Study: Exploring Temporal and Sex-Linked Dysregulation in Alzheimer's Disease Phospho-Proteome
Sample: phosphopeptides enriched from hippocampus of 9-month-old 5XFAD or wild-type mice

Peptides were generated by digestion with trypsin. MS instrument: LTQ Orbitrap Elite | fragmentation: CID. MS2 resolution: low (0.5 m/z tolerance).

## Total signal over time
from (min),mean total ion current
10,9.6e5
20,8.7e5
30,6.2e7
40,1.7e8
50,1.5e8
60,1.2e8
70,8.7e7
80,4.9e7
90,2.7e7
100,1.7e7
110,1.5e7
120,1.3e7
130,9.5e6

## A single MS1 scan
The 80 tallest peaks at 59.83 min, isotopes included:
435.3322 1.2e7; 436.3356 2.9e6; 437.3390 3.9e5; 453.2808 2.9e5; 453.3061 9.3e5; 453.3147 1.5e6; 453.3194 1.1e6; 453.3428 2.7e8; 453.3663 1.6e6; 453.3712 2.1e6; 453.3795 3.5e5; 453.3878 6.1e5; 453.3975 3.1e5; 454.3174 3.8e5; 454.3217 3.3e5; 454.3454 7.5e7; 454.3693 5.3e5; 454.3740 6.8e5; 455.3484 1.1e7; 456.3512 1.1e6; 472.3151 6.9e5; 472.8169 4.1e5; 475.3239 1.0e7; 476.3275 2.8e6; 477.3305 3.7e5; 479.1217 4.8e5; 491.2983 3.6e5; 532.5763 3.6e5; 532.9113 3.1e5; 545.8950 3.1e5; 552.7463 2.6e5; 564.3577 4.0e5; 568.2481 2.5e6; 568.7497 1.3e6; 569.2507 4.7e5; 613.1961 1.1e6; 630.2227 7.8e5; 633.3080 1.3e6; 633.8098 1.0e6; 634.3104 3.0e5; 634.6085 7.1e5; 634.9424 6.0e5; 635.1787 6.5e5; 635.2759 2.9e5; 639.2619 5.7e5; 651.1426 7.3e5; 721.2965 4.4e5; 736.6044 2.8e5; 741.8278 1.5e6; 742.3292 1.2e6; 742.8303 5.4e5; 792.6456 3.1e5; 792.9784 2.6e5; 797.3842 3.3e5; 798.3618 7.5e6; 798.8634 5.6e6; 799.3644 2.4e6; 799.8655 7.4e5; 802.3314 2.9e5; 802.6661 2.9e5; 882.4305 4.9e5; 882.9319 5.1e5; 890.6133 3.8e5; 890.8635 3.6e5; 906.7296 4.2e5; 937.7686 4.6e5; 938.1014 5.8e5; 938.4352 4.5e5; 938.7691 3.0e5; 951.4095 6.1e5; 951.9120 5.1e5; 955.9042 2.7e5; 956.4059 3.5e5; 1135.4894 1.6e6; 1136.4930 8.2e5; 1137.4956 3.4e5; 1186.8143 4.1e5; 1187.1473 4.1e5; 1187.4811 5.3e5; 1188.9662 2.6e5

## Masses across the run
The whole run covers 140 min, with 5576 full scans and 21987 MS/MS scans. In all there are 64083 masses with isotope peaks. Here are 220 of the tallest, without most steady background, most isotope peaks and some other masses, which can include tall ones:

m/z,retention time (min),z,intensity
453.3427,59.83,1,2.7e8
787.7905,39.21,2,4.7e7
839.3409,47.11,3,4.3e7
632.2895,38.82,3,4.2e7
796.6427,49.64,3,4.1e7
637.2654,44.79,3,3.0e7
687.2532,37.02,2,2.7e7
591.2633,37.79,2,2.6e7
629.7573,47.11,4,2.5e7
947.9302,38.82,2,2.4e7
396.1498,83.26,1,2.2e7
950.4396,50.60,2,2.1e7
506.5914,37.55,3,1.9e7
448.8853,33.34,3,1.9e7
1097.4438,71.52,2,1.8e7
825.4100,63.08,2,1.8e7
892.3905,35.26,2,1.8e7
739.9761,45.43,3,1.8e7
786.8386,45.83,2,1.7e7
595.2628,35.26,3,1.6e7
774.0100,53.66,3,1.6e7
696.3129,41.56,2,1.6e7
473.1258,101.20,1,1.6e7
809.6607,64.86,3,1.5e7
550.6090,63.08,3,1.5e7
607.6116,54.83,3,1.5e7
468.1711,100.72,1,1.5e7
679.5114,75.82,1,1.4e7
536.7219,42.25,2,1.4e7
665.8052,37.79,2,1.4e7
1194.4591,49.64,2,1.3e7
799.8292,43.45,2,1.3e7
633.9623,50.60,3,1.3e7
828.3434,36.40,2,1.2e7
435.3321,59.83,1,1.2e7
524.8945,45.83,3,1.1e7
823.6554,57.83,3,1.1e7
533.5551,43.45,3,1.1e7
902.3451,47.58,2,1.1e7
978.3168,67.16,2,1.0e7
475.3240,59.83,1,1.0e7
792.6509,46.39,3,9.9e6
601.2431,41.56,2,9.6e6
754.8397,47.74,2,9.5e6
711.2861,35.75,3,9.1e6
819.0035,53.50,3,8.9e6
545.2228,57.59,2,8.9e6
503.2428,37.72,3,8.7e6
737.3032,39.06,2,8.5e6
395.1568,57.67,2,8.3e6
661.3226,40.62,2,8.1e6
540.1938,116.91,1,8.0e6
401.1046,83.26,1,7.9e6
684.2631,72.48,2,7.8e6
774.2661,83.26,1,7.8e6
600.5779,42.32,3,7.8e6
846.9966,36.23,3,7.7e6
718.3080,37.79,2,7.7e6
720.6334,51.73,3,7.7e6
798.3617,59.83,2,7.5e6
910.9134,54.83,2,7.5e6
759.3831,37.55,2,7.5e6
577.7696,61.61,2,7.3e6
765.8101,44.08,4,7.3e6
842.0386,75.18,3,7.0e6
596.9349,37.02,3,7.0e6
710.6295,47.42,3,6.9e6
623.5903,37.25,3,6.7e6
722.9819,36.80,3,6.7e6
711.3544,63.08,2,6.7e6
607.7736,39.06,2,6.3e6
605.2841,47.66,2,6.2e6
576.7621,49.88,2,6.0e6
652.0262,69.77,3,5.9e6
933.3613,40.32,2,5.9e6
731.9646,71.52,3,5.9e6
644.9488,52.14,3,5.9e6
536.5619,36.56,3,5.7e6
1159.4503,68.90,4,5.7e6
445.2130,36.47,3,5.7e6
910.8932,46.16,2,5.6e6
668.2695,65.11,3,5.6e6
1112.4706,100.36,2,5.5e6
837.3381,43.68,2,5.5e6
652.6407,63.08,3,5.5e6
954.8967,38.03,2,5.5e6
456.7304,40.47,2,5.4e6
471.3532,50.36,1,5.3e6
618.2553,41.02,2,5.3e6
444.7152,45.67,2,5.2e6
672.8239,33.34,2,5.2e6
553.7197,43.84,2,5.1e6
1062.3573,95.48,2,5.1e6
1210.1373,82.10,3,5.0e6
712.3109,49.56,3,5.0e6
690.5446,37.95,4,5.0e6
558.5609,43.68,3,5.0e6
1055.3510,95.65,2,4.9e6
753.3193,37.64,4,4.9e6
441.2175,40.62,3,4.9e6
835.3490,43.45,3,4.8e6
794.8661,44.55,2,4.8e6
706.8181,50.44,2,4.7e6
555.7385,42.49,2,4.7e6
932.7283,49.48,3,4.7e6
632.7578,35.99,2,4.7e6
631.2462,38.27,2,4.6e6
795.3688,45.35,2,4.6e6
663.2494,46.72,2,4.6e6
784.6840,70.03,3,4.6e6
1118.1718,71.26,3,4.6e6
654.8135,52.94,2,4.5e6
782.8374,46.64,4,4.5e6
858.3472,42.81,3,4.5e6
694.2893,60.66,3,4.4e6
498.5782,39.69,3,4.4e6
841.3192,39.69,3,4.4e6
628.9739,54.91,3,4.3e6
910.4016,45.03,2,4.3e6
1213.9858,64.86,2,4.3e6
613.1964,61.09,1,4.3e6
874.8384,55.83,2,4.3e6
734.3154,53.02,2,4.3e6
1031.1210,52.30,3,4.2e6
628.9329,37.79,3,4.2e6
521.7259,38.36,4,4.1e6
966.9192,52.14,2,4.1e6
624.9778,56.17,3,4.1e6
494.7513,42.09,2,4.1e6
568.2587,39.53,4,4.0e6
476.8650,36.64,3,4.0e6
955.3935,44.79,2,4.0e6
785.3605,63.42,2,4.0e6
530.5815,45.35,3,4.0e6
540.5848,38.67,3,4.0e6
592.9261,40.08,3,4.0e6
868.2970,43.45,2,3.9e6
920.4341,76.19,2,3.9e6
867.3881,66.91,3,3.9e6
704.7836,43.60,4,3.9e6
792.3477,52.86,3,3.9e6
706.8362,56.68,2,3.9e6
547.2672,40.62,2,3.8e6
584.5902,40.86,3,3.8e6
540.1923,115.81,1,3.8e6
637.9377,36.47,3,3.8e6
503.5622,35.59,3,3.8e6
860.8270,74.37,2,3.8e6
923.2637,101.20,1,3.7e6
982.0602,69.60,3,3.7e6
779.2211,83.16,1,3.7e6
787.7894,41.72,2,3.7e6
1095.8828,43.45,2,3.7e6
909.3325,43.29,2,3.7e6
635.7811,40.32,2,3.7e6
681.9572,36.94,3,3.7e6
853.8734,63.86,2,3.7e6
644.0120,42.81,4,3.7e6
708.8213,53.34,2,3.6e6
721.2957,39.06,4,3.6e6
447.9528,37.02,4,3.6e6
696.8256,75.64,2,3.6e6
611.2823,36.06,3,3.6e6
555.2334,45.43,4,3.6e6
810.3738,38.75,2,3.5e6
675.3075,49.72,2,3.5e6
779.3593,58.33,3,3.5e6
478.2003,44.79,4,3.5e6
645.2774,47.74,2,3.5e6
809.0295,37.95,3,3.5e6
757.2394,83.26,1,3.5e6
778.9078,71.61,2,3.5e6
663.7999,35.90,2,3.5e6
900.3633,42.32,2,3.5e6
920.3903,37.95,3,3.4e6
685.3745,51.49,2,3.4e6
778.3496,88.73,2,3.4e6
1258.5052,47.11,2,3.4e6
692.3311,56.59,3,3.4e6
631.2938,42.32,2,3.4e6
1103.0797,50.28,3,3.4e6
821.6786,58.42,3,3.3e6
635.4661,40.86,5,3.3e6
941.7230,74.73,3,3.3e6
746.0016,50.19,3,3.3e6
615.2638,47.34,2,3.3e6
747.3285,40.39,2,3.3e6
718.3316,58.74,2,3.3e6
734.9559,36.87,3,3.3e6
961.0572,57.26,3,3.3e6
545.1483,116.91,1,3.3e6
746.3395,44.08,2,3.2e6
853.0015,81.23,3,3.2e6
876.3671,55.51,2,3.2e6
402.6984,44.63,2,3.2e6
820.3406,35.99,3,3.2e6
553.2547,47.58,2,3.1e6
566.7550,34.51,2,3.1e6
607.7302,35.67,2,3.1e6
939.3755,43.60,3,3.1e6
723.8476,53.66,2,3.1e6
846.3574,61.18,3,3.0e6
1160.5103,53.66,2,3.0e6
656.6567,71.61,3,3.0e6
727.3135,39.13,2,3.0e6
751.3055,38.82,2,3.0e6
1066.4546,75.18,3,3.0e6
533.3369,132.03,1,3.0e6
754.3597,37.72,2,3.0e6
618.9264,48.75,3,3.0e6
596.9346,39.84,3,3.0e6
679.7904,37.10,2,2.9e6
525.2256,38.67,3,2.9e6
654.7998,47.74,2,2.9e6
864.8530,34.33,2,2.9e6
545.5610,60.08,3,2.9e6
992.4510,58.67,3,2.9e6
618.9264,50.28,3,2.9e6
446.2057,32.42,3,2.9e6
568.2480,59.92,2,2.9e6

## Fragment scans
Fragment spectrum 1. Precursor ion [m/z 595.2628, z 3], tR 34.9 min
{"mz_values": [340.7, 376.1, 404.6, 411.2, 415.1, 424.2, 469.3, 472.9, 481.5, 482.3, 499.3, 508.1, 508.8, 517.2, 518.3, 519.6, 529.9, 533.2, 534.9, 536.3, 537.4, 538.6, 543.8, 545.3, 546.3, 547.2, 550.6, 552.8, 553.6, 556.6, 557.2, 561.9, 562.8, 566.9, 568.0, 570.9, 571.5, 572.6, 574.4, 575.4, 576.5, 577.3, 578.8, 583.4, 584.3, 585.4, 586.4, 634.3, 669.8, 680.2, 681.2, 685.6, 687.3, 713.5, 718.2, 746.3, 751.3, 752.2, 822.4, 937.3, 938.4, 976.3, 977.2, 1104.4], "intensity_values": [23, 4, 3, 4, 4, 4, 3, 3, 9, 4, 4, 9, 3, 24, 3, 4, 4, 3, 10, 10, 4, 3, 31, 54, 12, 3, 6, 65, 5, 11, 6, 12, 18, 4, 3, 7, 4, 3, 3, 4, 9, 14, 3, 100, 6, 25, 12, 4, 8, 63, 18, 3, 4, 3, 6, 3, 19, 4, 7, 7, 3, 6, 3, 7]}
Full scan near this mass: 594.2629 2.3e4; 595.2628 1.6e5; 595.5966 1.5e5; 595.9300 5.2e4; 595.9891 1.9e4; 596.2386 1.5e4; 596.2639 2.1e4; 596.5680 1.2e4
Proposed peptide: KEGDGSATTDAAPATS(+79.97)PK
Confidence in the match: 0.90
Other contenders: none
Matched peaks: y6^2+ = 340.7 | y3 = 411.2 | b9^2+ = 424.2 | b10^2+ = 481.5 | b11-18^2+ = 508.1 | b11^2+ = 517.2 | b12-18^2+ = 543.8 | b12^2+ = 552.8 | prec-98^3+ = 562.8 | y5 = 583.4 | y5 iso1 = 584.3 | y6 = 680.2 | y6 iso1 = 681.2 | b15^2+ = 687.3 | b8 = 746.3 | y7 = 751.3 | y7 iso1 = 752.2 | y8 = 822.4 | y9 = 937.3 | y9 iso1 = 938.4 | b12 = 1104.4

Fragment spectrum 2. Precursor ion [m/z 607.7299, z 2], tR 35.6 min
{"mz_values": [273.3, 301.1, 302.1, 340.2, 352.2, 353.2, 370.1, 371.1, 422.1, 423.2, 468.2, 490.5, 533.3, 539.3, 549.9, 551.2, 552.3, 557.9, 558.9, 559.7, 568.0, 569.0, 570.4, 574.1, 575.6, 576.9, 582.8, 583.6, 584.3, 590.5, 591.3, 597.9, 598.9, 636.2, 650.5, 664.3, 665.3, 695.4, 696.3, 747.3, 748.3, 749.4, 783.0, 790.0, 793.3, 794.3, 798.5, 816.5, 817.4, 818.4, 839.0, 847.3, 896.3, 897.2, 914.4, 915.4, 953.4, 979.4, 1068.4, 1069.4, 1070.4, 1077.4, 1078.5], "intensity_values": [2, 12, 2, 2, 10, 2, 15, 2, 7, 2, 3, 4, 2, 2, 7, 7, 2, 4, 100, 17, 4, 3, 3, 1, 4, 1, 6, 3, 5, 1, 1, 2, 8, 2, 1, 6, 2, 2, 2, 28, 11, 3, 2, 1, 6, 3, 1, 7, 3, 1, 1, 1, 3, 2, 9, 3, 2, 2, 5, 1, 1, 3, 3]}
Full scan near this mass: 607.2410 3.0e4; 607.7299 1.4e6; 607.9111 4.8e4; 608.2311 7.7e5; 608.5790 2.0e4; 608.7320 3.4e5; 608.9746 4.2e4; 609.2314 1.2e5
Proposed peptide: HYS(+79.97)PVEC(+57.02)DK
Confidence in the match: 0.99
Other contenders: none
Matched peaks: a2 = 273.3 | b2 = 301.1 | b3-98 = 370.1 | b3-98 iso1 = 371.1 | y3 = 422.1 | y3 iso1 = 423.2 | y4 = 551.2 | y4 iso1 = 552.3 | prec-98^2+ = 558.9 | b5 = 664.3 | b5 iso1 = 665.3 | y6 = 747.3 | y6 iso1 = 748.3 | b6 = 793.3 | b6 iso1 = 794.3 | y7-98 = 816.5 | y7-98 iso1 = 817.4 | y7-18 = 896.3 | y7-18 iso1 = 897.2 | y7 = 914.4 | y7 iso1 = 915.4 | y8-98 = 979.4 | b8 = 1068.4 | b8 iso1 = 1069.4 | y8 = 1077.4

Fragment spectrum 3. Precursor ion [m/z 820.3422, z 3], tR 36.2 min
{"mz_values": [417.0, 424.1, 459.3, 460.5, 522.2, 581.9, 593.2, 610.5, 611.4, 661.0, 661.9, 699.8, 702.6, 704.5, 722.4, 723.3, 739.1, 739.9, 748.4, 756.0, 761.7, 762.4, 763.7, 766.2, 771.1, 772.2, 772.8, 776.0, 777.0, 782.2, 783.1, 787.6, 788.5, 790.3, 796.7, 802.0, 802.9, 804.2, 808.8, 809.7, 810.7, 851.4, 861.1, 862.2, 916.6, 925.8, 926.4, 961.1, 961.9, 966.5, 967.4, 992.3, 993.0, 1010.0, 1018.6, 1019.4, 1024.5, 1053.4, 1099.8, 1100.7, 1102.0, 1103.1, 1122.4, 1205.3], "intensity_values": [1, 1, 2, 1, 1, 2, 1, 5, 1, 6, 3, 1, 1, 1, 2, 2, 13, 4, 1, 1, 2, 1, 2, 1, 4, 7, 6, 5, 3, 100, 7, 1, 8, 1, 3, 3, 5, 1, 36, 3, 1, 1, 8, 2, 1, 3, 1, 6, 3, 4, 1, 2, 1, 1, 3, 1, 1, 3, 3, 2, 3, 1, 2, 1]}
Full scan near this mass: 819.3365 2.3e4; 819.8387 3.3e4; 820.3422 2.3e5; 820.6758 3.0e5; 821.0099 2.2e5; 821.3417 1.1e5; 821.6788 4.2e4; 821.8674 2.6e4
Proposed peptide: QKS(+79.97)DAEEDGVTGSQDEEDSKPK
Confidence in the match: 0.90
Other contenders: none
Matched peaks: y4 = 459.3 | y12^2+ = 661.0 | y14^2+ or b6 = 739.1 | y15^2+ = 796.7 | y16^2+ = 861.1 | y18^2+ = 961.1 | y19^2+ = 1018.6 | y20^2+ = 1102.0

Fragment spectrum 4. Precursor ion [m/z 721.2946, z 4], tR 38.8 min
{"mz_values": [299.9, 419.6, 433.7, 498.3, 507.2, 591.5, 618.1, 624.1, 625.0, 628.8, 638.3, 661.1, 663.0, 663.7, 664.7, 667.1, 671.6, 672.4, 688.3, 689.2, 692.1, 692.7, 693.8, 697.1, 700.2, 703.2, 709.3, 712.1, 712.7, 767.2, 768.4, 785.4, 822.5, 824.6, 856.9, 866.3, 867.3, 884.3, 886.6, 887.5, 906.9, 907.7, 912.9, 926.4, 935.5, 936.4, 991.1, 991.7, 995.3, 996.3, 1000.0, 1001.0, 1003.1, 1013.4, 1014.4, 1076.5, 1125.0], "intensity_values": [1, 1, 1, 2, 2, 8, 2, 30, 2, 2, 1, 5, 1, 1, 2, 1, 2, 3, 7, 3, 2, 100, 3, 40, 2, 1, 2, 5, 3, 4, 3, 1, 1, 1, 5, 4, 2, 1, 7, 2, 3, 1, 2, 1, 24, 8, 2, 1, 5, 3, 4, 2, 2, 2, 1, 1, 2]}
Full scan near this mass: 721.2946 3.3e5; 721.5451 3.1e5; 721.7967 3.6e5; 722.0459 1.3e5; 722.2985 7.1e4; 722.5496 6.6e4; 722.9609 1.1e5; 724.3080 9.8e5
Proposed peptide: EGKPEDEVEPEDEEKS(+79.97)DEDEKPDK
Confidence in the match: 0.90
Other contenders: none
Matched peaks: y15^3+ = 624.1 | prec-98^4+ = 697.1 | b8-18 = 866.3 | y15^2+ = 935.5 | y16^2+ = 1000.0 | b9 = 1013.4 | b9 iso1 = 1014.4 | b19-18^2+ = 1125.0

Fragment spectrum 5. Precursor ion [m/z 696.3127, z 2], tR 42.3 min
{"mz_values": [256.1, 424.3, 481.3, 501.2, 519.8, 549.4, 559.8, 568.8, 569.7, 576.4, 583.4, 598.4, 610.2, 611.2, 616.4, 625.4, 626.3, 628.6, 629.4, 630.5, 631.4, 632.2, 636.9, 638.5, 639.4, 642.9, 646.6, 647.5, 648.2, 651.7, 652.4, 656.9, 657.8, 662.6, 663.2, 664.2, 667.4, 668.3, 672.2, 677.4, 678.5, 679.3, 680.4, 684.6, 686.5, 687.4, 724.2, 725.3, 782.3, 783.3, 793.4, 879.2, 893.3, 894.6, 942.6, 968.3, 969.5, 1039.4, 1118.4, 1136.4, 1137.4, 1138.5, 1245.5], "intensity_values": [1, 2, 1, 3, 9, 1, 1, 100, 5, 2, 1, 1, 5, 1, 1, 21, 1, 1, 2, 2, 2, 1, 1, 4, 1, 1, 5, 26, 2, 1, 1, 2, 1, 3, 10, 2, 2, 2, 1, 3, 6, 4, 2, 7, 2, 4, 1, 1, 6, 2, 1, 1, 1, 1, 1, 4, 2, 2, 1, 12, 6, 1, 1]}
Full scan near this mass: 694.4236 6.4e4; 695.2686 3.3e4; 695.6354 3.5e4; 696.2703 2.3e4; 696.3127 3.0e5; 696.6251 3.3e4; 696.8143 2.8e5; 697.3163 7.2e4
Proposed peptide: AALPAGEGGS(+79.97)PEGAK
Confidence in the match: 0.99
Other contenders: none
Matched peaks: b5 = 424.3 | y5 = 501.2 | y12-98^2+ = 519.8 | y12^2+ = 568.8 | b7 = 610.2 | b7 iso1 = 611.2 | y13^2+ = 625.4 | prec-98^2+ = 647.5 | prec-18^2+ = 687.4 | y8 = 782.3 | y8 iso1 = 783.3 | b10-98 = 793.4 | y10 = 968.3 | y10 iso1 = 969.5 | y12 = 1136.4 | y12 iso1 = 1137.4

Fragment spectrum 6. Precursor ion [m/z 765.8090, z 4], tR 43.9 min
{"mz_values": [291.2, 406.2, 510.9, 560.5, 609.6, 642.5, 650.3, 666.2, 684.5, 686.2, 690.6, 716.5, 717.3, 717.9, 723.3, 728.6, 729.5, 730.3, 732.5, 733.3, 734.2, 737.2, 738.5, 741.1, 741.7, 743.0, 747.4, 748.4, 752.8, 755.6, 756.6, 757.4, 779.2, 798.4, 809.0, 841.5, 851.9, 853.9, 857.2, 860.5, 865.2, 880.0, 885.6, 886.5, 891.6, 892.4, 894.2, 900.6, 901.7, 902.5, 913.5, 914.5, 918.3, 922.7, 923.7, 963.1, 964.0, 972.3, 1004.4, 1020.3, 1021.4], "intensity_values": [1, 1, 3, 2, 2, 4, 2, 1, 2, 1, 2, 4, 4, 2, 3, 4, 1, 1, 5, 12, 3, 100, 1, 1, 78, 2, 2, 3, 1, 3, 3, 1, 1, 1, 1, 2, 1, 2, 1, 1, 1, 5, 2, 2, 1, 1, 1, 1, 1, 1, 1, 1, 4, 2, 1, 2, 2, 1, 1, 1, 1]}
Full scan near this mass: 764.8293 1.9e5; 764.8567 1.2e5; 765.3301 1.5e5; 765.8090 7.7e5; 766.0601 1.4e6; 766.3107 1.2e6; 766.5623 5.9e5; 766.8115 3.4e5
Proposed peptide: EEEDKEDEEKPKIEDVGS(+79.97)DEEDDSGK
Confidence in the match: 0.90
Other contenders: none
Matched peaks: y10-98^2+ = 510.9 | y6 = 650.3 | prec-98^4+ = 741.7

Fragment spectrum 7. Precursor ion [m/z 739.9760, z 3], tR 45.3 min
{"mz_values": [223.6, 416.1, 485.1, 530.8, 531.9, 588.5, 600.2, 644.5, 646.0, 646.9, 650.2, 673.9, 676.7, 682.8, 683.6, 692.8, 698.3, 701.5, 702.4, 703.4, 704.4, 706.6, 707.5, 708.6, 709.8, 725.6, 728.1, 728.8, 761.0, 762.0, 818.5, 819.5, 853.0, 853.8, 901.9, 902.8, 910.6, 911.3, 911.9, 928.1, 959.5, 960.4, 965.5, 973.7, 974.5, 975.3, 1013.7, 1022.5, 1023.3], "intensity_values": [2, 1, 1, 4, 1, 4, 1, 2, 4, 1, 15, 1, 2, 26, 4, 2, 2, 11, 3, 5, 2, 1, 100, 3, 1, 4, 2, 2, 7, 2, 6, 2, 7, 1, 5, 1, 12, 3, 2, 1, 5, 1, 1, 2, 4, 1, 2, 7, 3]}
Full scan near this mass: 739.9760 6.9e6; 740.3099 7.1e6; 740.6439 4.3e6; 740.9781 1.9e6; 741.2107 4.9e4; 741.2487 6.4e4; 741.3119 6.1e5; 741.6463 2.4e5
Proposed peptide: TAKDS(+79.97)DDDDDVTVTVDRDR
Confidence in the match: 0.99
Other contenders: none
Matched peaks: y3^2+ = 223.6 | y10^2+ = 588.5 | y11^2+ = 646.0 | y17-98^3+ = 650.2 | y17^3+ = 682.8 | b6 = 698.3 | y12^2+ = 703.4 | prec-98^3+ = 707.5 | y13^2+ = 761.0 | y14^2+ = 818.5 | y15-98^2+ = 853.0 | y15^2+ = 901.9 | y16-98^2+ = 910.6 | b8-17 = 911.3 | y16^2+ = 959.5 | b18-98^2+ = 973.7 | y17-98^2+ = 974.5 | b18^2+ = 1022.5

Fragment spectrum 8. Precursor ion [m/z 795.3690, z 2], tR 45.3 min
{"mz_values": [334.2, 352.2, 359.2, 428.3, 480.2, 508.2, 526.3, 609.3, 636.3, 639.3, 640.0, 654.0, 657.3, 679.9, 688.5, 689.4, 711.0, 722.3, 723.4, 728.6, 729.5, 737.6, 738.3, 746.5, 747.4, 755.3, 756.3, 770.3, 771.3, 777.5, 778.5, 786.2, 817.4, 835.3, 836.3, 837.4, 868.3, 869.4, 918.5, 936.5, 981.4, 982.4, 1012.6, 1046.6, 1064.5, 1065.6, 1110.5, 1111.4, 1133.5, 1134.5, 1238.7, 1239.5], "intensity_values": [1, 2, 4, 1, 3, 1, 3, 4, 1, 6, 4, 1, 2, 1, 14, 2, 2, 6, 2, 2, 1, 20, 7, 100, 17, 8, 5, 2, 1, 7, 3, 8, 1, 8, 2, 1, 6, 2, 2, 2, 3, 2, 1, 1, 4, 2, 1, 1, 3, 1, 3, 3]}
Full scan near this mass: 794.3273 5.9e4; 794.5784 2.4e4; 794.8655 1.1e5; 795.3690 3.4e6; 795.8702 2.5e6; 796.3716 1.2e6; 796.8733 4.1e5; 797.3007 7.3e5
Proposed peptide: VDHGAEIITQS(+79.97)PSR
Confidence in the match: 0.95
Other contenders: none
Matched peaks: y3 = 359.2 | y4-98 = 428.3 | b5 = 480.2 | y4 = 526.3 | b6 = 609.3 | y12-98^2+ = 639.3 | y6-98 = 657.3 | y12^2+ = 688.5 | b7 = 722.3 | b7 iso1 = 723.4 | prec-98^2+ = 746.5 | y6 = 755.3 | y6 iso1 = 756.3 | y7-98 = 770.3 | prec-18^2+ = 786.2 | b8 = 835.3 | b8 iso1 = 836.3 | y7 = 868.3 | y7 iso1 = 869.4 | b9 = 936.5 | y8 = 981.4 | y8 iso1 = 982.4 | y9-98 = 1012.6 | b10 = 1064.5 | b10 iso1 = 1065.6 | b11-98 = 1133.5 | b11-98 iso1 = 1134.5 | y11 = 1238.7 | y11 iso1 = 1239.5

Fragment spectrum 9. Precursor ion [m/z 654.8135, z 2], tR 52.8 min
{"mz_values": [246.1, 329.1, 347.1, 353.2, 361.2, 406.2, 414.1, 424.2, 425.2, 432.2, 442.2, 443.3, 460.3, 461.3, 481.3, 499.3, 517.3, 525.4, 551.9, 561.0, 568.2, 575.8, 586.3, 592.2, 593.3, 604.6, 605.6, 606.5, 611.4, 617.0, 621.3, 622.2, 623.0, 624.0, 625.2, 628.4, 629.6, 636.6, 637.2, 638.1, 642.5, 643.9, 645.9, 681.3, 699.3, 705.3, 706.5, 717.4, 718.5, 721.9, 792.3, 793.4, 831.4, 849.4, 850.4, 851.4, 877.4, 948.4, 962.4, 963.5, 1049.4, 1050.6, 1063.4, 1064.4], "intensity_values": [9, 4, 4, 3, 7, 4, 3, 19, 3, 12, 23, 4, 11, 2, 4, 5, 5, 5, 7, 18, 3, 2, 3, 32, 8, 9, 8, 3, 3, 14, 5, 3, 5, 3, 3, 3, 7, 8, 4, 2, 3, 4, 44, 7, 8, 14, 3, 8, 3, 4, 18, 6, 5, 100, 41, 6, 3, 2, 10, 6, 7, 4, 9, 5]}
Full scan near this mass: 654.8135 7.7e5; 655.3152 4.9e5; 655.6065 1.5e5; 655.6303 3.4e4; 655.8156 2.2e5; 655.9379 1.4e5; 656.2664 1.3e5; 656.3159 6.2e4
Proposed peptide: TSASIGSLC(+57.02)ADAR
Confidence in the match: 0.99
Other contenders: none
Matched peaks: y2 = 246.1 | b4-18 = 329.1 | b4 = 347.1 | y6^2+ = 353.2 | y3 = 361.2 | y4 = 432.2 | b5-18 = 442.2 | b5-18 iso1 = 443.3 | b5 = 460.3 | b5 iso1 = 461.3 | b6-18 = 499.3 | b6 = 517.3 | y11^2+ = 561.0 | b7-18 = 586.3 | y5 = 592.2 | y5 iso1 = 593.3 | y12^2+ = 604.6 | prec-18^2+ = 645.9 | b8-18 = 699.3 | y6 = 705.3 | y6 iso1 = 706.5 | b8 = 717.4 | b8 iso1 = 718.5 | y7 = 792.3 | y7 iso1 = 793.4 | y8-18 = 831.4 | y8 = 849.4 | y8 iso1 = 850.4 | b9 = 877.4 | b10 = 948.4 | y9 = 962.4 | y9 iso1 = 963.5 | y10 = 1049.4 | y10 iso1 = 1050.6 | b11 = 1063.4 | b11 iso1 = 1064.4

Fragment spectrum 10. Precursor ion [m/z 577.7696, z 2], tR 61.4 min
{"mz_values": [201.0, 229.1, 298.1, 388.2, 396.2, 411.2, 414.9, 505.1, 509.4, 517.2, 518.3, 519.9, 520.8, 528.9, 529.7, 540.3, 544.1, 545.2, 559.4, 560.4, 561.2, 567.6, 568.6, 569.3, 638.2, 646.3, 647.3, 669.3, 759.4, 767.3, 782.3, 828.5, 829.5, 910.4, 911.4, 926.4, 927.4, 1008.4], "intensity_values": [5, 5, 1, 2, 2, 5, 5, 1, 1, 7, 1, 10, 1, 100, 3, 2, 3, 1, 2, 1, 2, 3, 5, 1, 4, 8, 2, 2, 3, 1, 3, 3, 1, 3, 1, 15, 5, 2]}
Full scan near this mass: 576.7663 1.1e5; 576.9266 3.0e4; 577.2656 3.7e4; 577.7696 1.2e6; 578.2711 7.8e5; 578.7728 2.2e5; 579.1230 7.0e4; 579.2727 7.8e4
Proposed peptide: DLS(+79.97)LEEIQK
Confidence in the match: 0.99
Other contenders: none
Matched peaks: a2 = 201.0 | b2 = 229.1 | b3-98 = 298.1 | y3 = 388.2 | b4-98 = 411.2 | y7-98^2+ = 414.9 | y4 = 517.2 | y4 iso1 = 518.3 | y8^2+ = 519.9 | prec-98^2+ = 528.9 | b5-98 = 540.3 | b5 = 638.2 | y5 = 646.3 | y5 iso1 = 647.3 | b6-98 = 669.3 | y6 = 759.4 | b7-98 = 782.3 | y7-98 = 828.5 | y7-98 iso1 = 829.5 | b8-98 = 910.4 | b8-98 iso1 = 911.4 | y7 = 926.4 | y7 iso1 = 927.4

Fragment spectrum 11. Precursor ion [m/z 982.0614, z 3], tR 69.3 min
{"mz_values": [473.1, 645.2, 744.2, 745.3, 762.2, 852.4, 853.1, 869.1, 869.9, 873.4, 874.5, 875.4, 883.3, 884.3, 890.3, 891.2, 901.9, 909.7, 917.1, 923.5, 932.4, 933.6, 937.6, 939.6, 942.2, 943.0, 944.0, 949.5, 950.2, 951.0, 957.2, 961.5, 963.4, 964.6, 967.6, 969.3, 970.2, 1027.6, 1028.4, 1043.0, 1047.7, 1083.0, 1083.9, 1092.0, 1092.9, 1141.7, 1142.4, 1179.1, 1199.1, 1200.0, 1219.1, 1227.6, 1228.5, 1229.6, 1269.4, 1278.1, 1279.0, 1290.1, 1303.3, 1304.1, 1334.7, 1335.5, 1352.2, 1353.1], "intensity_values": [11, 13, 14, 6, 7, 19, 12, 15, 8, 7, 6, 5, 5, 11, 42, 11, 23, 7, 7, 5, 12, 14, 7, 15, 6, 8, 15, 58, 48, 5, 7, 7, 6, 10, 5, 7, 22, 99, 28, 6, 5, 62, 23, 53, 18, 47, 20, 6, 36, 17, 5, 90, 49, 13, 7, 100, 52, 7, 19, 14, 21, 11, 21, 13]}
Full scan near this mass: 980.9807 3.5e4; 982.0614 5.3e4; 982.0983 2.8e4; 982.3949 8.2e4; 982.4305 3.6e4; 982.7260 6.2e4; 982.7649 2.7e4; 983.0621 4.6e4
Proposed peptide: EFITGDVEPTDAESAWHS(+79.97)ENEEEDK
Confidence in the match: 0.40
Other contenders: EFITGDVEPTDAES(+79.97)AWHSENEEEDK - 0.30; EFITGDVEPT(+79.97)DAESAWHSENEEEDK - 0.20
Matched peaks (first sequence): b4-18 = 473.1 | b6-18 = 645.2 | y22^3+ = 852.4 | b8-18 = 873.4 | y23^3+ = 890.3 | prec-98^3+ = 949.5 | y8-98 = 961.5 | y17^2+ = 1027.6 | y18^2+ = 1092.0 | y19^2+ = 1141.7 | y20^2+ = 1199.1 | y21^2+ = 1227.6 | y23^2+ = 1334.7

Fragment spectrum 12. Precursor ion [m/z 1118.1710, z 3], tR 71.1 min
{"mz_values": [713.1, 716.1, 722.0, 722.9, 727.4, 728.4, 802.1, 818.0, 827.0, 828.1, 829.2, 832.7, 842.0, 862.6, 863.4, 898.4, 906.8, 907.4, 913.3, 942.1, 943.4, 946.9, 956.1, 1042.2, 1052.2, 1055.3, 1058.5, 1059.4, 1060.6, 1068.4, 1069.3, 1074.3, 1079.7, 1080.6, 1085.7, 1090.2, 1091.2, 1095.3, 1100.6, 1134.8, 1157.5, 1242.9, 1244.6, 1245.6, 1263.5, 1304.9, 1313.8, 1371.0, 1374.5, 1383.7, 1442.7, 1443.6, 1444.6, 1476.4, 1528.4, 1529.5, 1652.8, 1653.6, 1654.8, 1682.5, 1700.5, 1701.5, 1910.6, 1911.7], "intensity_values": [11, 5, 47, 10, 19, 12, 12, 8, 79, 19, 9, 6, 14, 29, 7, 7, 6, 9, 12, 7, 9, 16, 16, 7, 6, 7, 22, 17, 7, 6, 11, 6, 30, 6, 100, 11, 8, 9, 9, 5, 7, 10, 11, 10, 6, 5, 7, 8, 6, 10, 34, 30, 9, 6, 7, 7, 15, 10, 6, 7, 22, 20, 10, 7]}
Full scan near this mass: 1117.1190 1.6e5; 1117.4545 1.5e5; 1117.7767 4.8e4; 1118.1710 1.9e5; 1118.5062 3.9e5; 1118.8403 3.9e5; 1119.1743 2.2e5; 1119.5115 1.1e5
Proposed peptide: LDGETAS(+79.97)DSESRAETAPLPTSVDDTPEVLNR
Confidence in the match: 0.55
Other contenders: LDGET(+79.97)ASDSESRAETAPLPTSVDDTPEVLNR - 0.15; LDGETASDSES(+79.97)RAETAPLPTSVDDTPEVLNR - 0.15; LDGETASDS(+79.97)ESRAETAPLPTSVDDTPEVLNR - 0.10
Matched peaks (first sequence): b14-98^2+ = 716.1 | y13^2+ = 722.0 | y6 = 727.4 | b16-98^2+ = 802.1 | y15-18^2+ = 818.0 | y15^2+ = 827.0 | b16-18^2+ = 842.0 | y16^2+ = 862.6 | b18-98^2+ = 906.8 | y17^2+ = 913.3 | y8 = 943.4 | b18^2+ or b9 = 956.1 | y29^3+ = 1042.2 | y9 = 1058.5 | y9 iso1 = 1059.4 | b11-98 = 1074.3 | prec-98^3+ = 1085.7 | y21^2+ = 1134.8 | y10 = 1157.5 | y23^2+ = 1242.9 | y11 = 1244.6 | y11 iso1 = 1245.6 | y25^2+ = 1383.7 | y13 = 1442.7 | y13 iso1 = 1443.6 | b28^2+ = 1476.4 | b14 = 1528.4 | b14 iso1 = 1529.5 | y15 = 1652.8 | y15 iso1 = 1653.6 | b16 = 1700.5 | b16 iso1 = 1701.5 | b18 = 1910.6 | b18 iso1 = 1911.7

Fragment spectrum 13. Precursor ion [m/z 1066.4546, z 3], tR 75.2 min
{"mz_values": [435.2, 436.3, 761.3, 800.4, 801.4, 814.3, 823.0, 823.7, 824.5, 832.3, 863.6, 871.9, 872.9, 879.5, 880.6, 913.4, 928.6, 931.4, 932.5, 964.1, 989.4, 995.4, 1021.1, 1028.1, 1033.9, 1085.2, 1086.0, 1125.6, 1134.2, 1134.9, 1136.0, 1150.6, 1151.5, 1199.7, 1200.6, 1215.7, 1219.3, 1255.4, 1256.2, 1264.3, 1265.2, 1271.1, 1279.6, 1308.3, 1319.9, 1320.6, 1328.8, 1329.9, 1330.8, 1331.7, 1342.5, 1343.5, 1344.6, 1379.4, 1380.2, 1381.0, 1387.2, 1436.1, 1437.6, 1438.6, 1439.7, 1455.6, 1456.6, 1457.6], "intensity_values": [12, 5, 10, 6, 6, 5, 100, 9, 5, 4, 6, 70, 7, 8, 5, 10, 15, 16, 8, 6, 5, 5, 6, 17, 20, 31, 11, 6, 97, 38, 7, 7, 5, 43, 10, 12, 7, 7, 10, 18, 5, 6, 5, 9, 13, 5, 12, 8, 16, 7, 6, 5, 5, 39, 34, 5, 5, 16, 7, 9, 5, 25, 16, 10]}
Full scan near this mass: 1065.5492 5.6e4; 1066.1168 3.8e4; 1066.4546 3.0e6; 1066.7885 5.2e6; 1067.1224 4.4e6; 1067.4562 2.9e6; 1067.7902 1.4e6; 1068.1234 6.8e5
Proposed peptide: VDIITEEMPENALPS(+79.97)DEDDKDPNDPYR
Confidence in the match: 0.99
Other contenders: none
Matched peaks: y3 = 435.2 | y6 = 761.3 | b7 = 800.4 | y13-18^2+ = 814.3 | y13^2+ = 823.7 | y14^2+ = 871.9 | y15-98^2+ = 879.5 | b8-18 = 913.4 | y15^2+ = 928.6 | b8 = 931.4 | b8 iso1 = 932.5 | y16^2+ = 964.1 | y17^2+ = 1021.1 | prec-98^3+ = 1033.9 | y19-98^2+ or y18^2+ = 1085.2 | y19^2+ = 1134.2 | y20-98^2+ = 1150.6 | y20^2+ = 1199.7 | y21^2+ = 1264.3 | y22-98^2+ = 1279.6 | y22^2+ = 1328.8 | b12 = 1342.5 | b12 iso1 = 1343.5 | y23^2+ = 1379.4 | y24^2+ = 1436.1 | b13-18 = 1437.6 | b13-17 = 1438.6 | b13-17 iso1 = 1439.7 | b13 = 1455.6 | b13 iso1 = 1456.6

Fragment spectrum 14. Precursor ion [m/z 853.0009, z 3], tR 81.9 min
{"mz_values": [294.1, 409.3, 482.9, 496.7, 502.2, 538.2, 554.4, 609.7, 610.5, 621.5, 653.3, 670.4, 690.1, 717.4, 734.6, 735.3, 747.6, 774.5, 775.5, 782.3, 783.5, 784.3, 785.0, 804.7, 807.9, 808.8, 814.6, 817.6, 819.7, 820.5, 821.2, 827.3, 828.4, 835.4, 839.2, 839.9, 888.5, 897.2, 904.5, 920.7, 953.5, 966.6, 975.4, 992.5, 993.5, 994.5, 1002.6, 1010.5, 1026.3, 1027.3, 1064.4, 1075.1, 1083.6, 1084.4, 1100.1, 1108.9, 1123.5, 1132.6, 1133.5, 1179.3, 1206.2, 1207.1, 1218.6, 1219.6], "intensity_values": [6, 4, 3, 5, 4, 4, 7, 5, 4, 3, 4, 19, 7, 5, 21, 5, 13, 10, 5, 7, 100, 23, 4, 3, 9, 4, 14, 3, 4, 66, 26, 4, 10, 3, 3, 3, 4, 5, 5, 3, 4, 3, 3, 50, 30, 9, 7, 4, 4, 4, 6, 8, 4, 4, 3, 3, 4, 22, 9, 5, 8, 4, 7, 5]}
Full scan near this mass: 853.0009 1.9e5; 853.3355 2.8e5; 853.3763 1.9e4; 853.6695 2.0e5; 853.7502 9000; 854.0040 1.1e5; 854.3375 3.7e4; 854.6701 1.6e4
Proposed peptide: FGIHVYQFPEC(+57.02)DS(+79.97)DEDEDFK
Confidence in the match: 0.99
Other contenders: none
Matched peaks: y2 = 294.1 | y3 = 409.3 | y4 = 538.2 | b5 = 554.4 | y5 = 653.3 | y10^2+ = 670.4 | b6 = 717.4 | y12-98^2+ or y11^2+ = 734.6 | b12^2+ or y17^3+ = 747.6 | y12-18^2+ = 774.5 | y12^2+ = 783.5 | y13-98^2+ = 807.9 | prec-98^3+ = 820.5 | b7-17 = 828.4 | b14^2+ = 888.5 | y14^2+ = 920.7 | b8 = 992.5 | b8 iso1 = 993.5 | b16^2+ = 1010.5 | y8 = 1064.4 | b17^2+ = 1075.1 | b18-98^2+ = 1083.6 | b18^2+ = 1132.6 | y9 = 1179.3 | b10 = 1218.6 | b10 iso1 = 1219.6

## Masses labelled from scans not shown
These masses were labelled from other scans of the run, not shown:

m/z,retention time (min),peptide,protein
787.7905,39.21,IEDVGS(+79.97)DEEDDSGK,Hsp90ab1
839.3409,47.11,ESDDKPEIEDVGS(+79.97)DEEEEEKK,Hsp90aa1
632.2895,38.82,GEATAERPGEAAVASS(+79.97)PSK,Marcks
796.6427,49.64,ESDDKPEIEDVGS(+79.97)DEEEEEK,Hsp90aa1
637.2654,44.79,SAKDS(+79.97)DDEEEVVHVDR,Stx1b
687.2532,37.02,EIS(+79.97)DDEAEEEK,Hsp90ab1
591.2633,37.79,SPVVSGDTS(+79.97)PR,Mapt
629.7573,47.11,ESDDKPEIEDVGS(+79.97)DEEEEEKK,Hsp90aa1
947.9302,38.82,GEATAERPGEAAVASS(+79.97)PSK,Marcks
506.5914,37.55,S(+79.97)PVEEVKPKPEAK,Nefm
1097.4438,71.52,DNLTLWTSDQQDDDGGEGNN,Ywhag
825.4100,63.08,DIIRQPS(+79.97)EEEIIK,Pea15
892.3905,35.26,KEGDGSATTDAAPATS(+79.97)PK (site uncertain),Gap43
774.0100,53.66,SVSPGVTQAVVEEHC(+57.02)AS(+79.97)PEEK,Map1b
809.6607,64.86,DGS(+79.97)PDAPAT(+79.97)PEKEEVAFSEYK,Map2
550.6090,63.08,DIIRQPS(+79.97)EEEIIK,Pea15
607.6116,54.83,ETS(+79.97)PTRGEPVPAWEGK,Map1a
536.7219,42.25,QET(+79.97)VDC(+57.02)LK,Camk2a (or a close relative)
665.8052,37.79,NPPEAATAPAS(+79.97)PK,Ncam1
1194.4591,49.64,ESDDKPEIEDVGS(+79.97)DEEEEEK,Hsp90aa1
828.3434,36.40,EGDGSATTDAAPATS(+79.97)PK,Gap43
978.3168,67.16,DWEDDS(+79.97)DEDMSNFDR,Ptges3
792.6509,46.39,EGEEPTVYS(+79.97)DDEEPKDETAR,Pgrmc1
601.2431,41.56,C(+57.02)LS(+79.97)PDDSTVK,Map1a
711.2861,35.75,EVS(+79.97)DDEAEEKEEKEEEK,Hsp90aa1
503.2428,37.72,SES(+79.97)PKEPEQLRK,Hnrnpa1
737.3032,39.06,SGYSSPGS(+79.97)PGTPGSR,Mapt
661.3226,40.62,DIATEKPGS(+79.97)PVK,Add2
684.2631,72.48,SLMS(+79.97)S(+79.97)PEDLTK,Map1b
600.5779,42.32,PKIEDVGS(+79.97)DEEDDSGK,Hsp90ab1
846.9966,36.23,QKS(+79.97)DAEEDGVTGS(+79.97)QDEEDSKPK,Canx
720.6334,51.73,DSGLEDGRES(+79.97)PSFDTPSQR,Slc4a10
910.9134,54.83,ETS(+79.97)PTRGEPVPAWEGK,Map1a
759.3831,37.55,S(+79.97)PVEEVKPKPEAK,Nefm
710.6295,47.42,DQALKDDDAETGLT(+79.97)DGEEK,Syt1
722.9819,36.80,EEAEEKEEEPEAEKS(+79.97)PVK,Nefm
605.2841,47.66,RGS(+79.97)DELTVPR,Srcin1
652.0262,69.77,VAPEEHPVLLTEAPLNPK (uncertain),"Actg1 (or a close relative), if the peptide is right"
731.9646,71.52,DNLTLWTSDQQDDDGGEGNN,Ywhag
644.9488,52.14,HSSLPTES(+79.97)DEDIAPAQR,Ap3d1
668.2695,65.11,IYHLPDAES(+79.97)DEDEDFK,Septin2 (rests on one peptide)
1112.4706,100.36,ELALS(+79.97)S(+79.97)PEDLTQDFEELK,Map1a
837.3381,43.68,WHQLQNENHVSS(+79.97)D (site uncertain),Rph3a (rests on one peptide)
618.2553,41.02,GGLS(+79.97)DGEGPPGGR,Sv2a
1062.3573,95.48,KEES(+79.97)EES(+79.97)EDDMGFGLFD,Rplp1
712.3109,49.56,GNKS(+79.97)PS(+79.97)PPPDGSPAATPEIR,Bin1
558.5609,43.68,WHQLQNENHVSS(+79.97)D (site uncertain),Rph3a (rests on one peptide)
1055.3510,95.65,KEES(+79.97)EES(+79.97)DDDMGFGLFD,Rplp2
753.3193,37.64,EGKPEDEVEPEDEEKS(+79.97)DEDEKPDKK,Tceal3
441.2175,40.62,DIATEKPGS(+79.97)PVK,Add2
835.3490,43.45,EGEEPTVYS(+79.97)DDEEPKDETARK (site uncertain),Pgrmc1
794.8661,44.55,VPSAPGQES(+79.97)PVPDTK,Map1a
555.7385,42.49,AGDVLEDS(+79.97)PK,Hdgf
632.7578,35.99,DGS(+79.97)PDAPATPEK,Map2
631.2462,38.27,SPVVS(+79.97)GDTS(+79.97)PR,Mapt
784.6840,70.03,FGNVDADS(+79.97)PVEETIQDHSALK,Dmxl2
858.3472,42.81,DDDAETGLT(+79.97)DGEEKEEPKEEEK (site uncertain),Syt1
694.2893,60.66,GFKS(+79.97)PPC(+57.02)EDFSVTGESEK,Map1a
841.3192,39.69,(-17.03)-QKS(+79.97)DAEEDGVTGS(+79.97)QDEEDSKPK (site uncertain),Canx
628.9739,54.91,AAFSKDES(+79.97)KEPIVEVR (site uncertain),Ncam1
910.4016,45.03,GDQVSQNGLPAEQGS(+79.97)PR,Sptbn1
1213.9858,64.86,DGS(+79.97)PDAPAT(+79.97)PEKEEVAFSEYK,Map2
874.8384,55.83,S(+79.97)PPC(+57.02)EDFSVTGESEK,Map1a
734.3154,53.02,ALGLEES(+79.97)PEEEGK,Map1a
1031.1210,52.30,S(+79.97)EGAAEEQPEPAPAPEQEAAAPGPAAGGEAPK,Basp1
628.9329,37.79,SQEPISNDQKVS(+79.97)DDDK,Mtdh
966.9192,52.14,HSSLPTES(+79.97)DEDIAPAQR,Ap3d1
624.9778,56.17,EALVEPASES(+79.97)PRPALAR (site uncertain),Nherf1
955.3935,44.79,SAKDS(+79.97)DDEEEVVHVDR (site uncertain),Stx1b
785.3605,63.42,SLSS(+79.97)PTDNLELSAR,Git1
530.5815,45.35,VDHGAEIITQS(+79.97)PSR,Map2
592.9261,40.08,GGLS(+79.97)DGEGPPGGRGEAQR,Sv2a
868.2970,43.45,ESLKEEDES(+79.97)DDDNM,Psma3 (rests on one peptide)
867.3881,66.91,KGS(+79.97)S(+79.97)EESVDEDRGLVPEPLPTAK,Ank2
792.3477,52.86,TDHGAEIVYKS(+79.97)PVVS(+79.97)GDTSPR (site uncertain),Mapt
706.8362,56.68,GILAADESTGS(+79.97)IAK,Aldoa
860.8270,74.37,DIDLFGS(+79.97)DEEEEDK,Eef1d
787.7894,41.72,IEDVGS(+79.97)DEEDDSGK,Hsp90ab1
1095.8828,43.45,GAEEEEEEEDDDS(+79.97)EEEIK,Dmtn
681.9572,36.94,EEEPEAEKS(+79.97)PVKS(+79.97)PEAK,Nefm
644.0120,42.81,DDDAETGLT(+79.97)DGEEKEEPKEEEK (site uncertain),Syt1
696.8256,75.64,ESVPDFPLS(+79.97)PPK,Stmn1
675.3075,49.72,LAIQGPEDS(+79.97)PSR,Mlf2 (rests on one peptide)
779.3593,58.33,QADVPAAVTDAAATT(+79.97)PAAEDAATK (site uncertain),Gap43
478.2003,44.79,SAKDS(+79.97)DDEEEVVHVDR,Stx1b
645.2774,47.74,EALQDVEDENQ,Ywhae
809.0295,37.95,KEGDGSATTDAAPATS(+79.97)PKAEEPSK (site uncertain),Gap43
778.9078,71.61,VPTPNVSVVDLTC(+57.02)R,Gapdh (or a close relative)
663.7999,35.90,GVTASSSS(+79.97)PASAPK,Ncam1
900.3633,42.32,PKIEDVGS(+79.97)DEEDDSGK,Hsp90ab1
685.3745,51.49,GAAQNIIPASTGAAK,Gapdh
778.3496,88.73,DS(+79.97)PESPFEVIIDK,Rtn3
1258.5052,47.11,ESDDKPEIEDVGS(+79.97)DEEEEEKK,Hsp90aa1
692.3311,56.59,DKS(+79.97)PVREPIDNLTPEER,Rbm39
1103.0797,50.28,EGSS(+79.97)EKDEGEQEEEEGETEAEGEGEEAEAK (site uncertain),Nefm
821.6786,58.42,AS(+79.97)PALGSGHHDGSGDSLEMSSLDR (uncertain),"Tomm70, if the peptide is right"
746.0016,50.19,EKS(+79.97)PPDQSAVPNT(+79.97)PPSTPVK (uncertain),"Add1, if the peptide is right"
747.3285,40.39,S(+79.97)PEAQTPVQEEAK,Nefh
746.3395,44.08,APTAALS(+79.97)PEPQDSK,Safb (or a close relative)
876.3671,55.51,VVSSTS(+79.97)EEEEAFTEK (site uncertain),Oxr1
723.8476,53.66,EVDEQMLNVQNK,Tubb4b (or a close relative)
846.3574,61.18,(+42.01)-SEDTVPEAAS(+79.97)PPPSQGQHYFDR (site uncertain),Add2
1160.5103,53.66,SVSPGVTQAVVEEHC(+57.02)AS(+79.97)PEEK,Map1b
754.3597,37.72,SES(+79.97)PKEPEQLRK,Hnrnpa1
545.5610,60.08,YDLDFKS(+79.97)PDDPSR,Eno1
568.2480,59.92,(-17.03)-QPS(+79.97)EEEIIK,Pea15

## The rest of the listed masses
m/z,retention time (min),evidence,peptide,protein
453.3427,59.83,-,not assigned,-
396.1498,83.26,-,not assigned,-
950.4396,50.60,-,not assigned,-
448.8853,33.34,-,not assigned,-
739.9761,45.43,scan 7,TAKDS(+79.97)DDDDDVTVTVDRDR,Stx1a
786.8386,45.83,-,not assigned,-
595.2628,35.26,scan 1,KEGDGSATTDAAPATS(+79.97)PK,Gap43
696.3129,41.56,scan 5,AALPAGEGGS(+79.97)PEGAK,Amph
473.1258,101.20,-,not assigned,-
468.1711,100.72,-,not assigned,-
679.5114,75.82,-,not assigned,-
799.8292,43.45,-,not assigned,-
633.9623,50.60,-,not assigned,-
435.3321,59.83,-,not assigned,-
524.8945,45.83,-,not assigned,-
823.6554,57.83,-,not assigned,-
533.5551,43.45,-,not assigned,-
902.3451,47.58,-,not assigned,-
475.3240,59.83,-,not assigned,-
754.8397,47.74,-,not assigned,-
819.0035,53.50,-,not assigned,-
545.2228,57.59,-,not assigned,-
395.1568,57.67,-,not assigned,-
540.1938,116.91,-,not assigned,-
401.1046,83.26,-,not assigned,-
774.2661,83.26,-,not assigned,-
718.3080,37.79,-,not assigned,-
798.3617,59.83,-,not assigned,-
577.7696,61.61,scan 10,DLS(+79.97)LEEIQK,Stmn1 (or a close relative)
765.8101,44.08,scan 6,EEEDKEDEEKPKIEDVGS(+79.97)DEEDDSGK,Hsp90ab1
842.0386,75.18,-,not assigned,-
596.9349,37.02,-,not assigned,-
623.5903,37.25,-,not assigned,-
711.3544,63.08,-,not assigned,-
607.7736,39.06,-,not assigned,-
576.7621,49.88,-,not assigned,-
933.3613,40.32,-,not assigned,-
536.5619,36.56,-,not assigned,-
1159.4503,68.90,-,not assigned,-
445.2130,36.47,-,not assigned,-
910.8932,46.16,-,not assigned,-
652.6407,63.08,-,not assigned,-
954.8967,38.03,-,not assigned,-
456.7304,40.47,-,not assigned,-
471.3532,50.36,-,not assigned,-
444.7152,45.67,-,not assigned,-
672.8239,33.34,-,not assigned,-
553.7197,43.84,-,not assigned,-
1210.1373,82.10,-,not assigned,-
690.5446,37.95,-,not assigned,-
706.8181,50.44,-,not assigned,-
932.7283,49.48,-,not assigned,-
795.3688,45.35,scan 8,VDHGAEIITQS(+79.97)PSR,Map2
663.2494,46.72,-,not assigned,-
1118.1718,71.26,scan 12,LDGETAS(+79.97)DSESRAETAPLPTSVDDTPEVLNR (site uncertain),Cds2
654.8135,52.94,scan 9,TSASIGSLC(+57.02)ADAR,Plp1
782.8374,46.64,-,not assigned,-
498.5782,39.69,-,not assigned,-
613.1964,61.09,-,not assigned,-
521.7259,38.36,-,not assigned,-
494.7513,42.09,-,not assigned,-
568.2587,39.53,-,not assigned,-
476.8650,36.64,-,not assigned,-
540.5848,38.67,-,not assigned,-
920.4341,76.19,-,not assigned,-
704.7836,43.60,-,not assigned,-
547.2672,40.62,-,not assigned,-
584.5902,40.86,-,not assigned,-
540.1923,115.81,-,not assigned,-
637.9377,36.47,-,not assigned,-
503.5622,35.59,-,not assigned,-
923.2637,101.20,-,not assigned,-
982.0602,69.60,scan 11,EFITGDVEPTDAESAWHS(+79.97)ENEEEDK (site uncertain),Nap1l4
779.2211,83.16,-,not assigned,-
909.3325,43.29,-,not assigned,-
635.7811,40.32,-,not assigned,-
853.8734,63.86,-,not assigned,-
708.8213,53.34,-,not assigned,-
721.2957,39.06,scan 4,EGKPEDEVEPEDEEKS(+79.97)DEDEKPDK,Tceal3
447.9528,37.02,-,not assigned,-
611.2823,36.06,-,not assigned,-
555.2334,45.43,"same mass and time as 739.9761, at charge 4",TAKDS(+79.97)DDDDDVTVTVDRDR,Stx1a
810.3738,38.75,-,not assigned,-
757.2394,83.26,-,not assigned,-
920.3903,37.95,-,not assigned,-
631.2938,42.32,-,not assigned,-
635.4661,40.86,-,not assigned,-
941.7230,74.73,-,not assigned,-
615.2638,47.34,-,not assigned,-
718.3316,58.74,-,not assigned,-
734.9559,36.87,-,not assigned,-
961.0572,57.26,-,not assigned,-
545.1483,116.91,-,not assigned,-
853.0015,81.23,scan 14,FGIHVYQFPEC(+57.02)DS(+79.97)DEDEDFK,Septin5
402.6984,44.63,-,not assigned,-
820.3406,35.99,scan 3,QKS(+79.97)DAEEDGVTGSQDEEDSKPK,Canx
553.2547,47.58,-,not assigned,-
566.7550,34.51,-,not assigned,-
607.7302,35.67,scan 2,HYS(+79.97)PVEC(+57.02)DK,Dlg2
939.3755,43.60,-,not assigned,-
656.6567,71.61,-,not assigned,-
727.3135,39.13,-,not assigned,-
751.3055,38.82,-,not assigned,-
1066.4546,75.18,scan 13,VDIITEEMPENALPS(+79.97)DEDDKDPNDPYR,Ap3d1
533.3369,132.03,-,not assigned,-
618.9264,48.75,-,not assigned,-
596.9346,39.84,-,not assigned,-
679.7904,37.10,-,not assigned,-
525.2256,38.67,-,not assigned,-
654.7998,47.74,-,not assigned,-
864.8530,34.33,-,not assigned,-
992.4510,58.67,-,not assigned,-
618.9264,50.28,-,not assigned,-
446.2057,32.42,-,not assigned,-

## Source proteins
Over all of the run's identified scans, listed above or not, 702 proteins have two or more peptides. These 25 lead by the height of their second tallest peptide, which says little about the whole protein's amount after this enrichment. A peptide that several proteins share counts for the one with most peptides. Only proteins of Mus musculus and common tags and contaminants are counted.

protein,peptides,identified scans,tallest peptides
"Heat shock protein HSP 90-alpha (Hsp90aa1, P07901)",21,45,4.3e7 4.1e7 9.1e6
"Heat shock protein HSP 90-beta (Hsp90ab1, P11499)",13,35,4.7e7 2.7e7 7.8e6
"Neuromodulin (Gap43, P06837)",8,21,1.8e7 1.2e7 3.5e6
"Neural cell adhesion molecule 1 (Ncam1, P13595)",9,17,1.4e7 1.0e7 4.3e6
"Microtubule-associated protein 1A (Map1a, Q9QYR6)",33,136,1.5e7 9.6e6 5.5e6
"Microtubule-associated protein tau (Mapt, P10637)",9,24,2.6e7 8.5e6 3.9e6
"Microtubule-associated protein 1B (Map1b, P14873)",43,129,1.6e7 7.8e6 3.3e6
"Calnexin (Canx, P35564)",7,20,1.3e7 7.7e6 3.3e6
"Neurofilament medium polypeptide (Nefm, P08553)",14,35,1.9e7 6.7e6 3.7e6
"Actin, cytoplasmic 2 (Actg1, P63260)",18,41,6.4e6 5.9e6 4.8e6
"Membrane-associated progesterone receptor component 1 (Pgrmc1, O55022)",4,9,9.9e6 4.8e6 2.7e5
"Microtubule-associated protein 2 (Map2, P20357)",30,56,1.5e7 4.7e6 4.6e6
"Synaptic vesicle glycoprotein 2A (Sv2a, Q9JIS5)",3,11,5.3e6 4.0e6 1.2e6
"Synaptotagmin-1 (Syt1, P46096)",10,20,6.9e6 3.7e6 3.9e5
"Neurofilament light polypeptide (Nefl, P08551)",6,16,8.5e6 3.6e6 1.2e6
"Transcription elongation factor A protein-like 3 (Tceal3, Q8R0A5)",5,10,4.9e6 3.6e6 2.3e6
"Stathmin (Stmn1, P54227)",5,10,7.3e6 3.6e6 9.7e5
"Glyceraldehyde-3-phosphate dehydrogenase (Gapdh, P16858)",7,11,3.5e6 3.4e6 8.0e5
"Protein kinase C gamma type (Prkcg, P63318)",9,26,5.1e6 3.1e6 3.2e5
"Beta-adducin (Add2, Q9QYB8)",11,25,8.1e6 3.0e6 2.7e6
"AP-3 complex subunit delta-1 (Ap3d1, O54774)",4,12,5.9e6 3.0e6 9.3e4
"Neurofilament heavy polypeptide (Nefh, P19246)",21,39,3.3e6 2.9e6 1.7e6
"Tubulin beta-4B chain (Tubb4b, P68372)",15,35,3.1e6 2.9e6 1.9e6
"Astrocytic phosphoprotein PEA-15 (Pea15, Q62048)",2,5,1.8e7 2.9e6
"Alpha-adducin (Add1, Q9QYC0)",11,29,3.3e6 2.8e6 2.3e6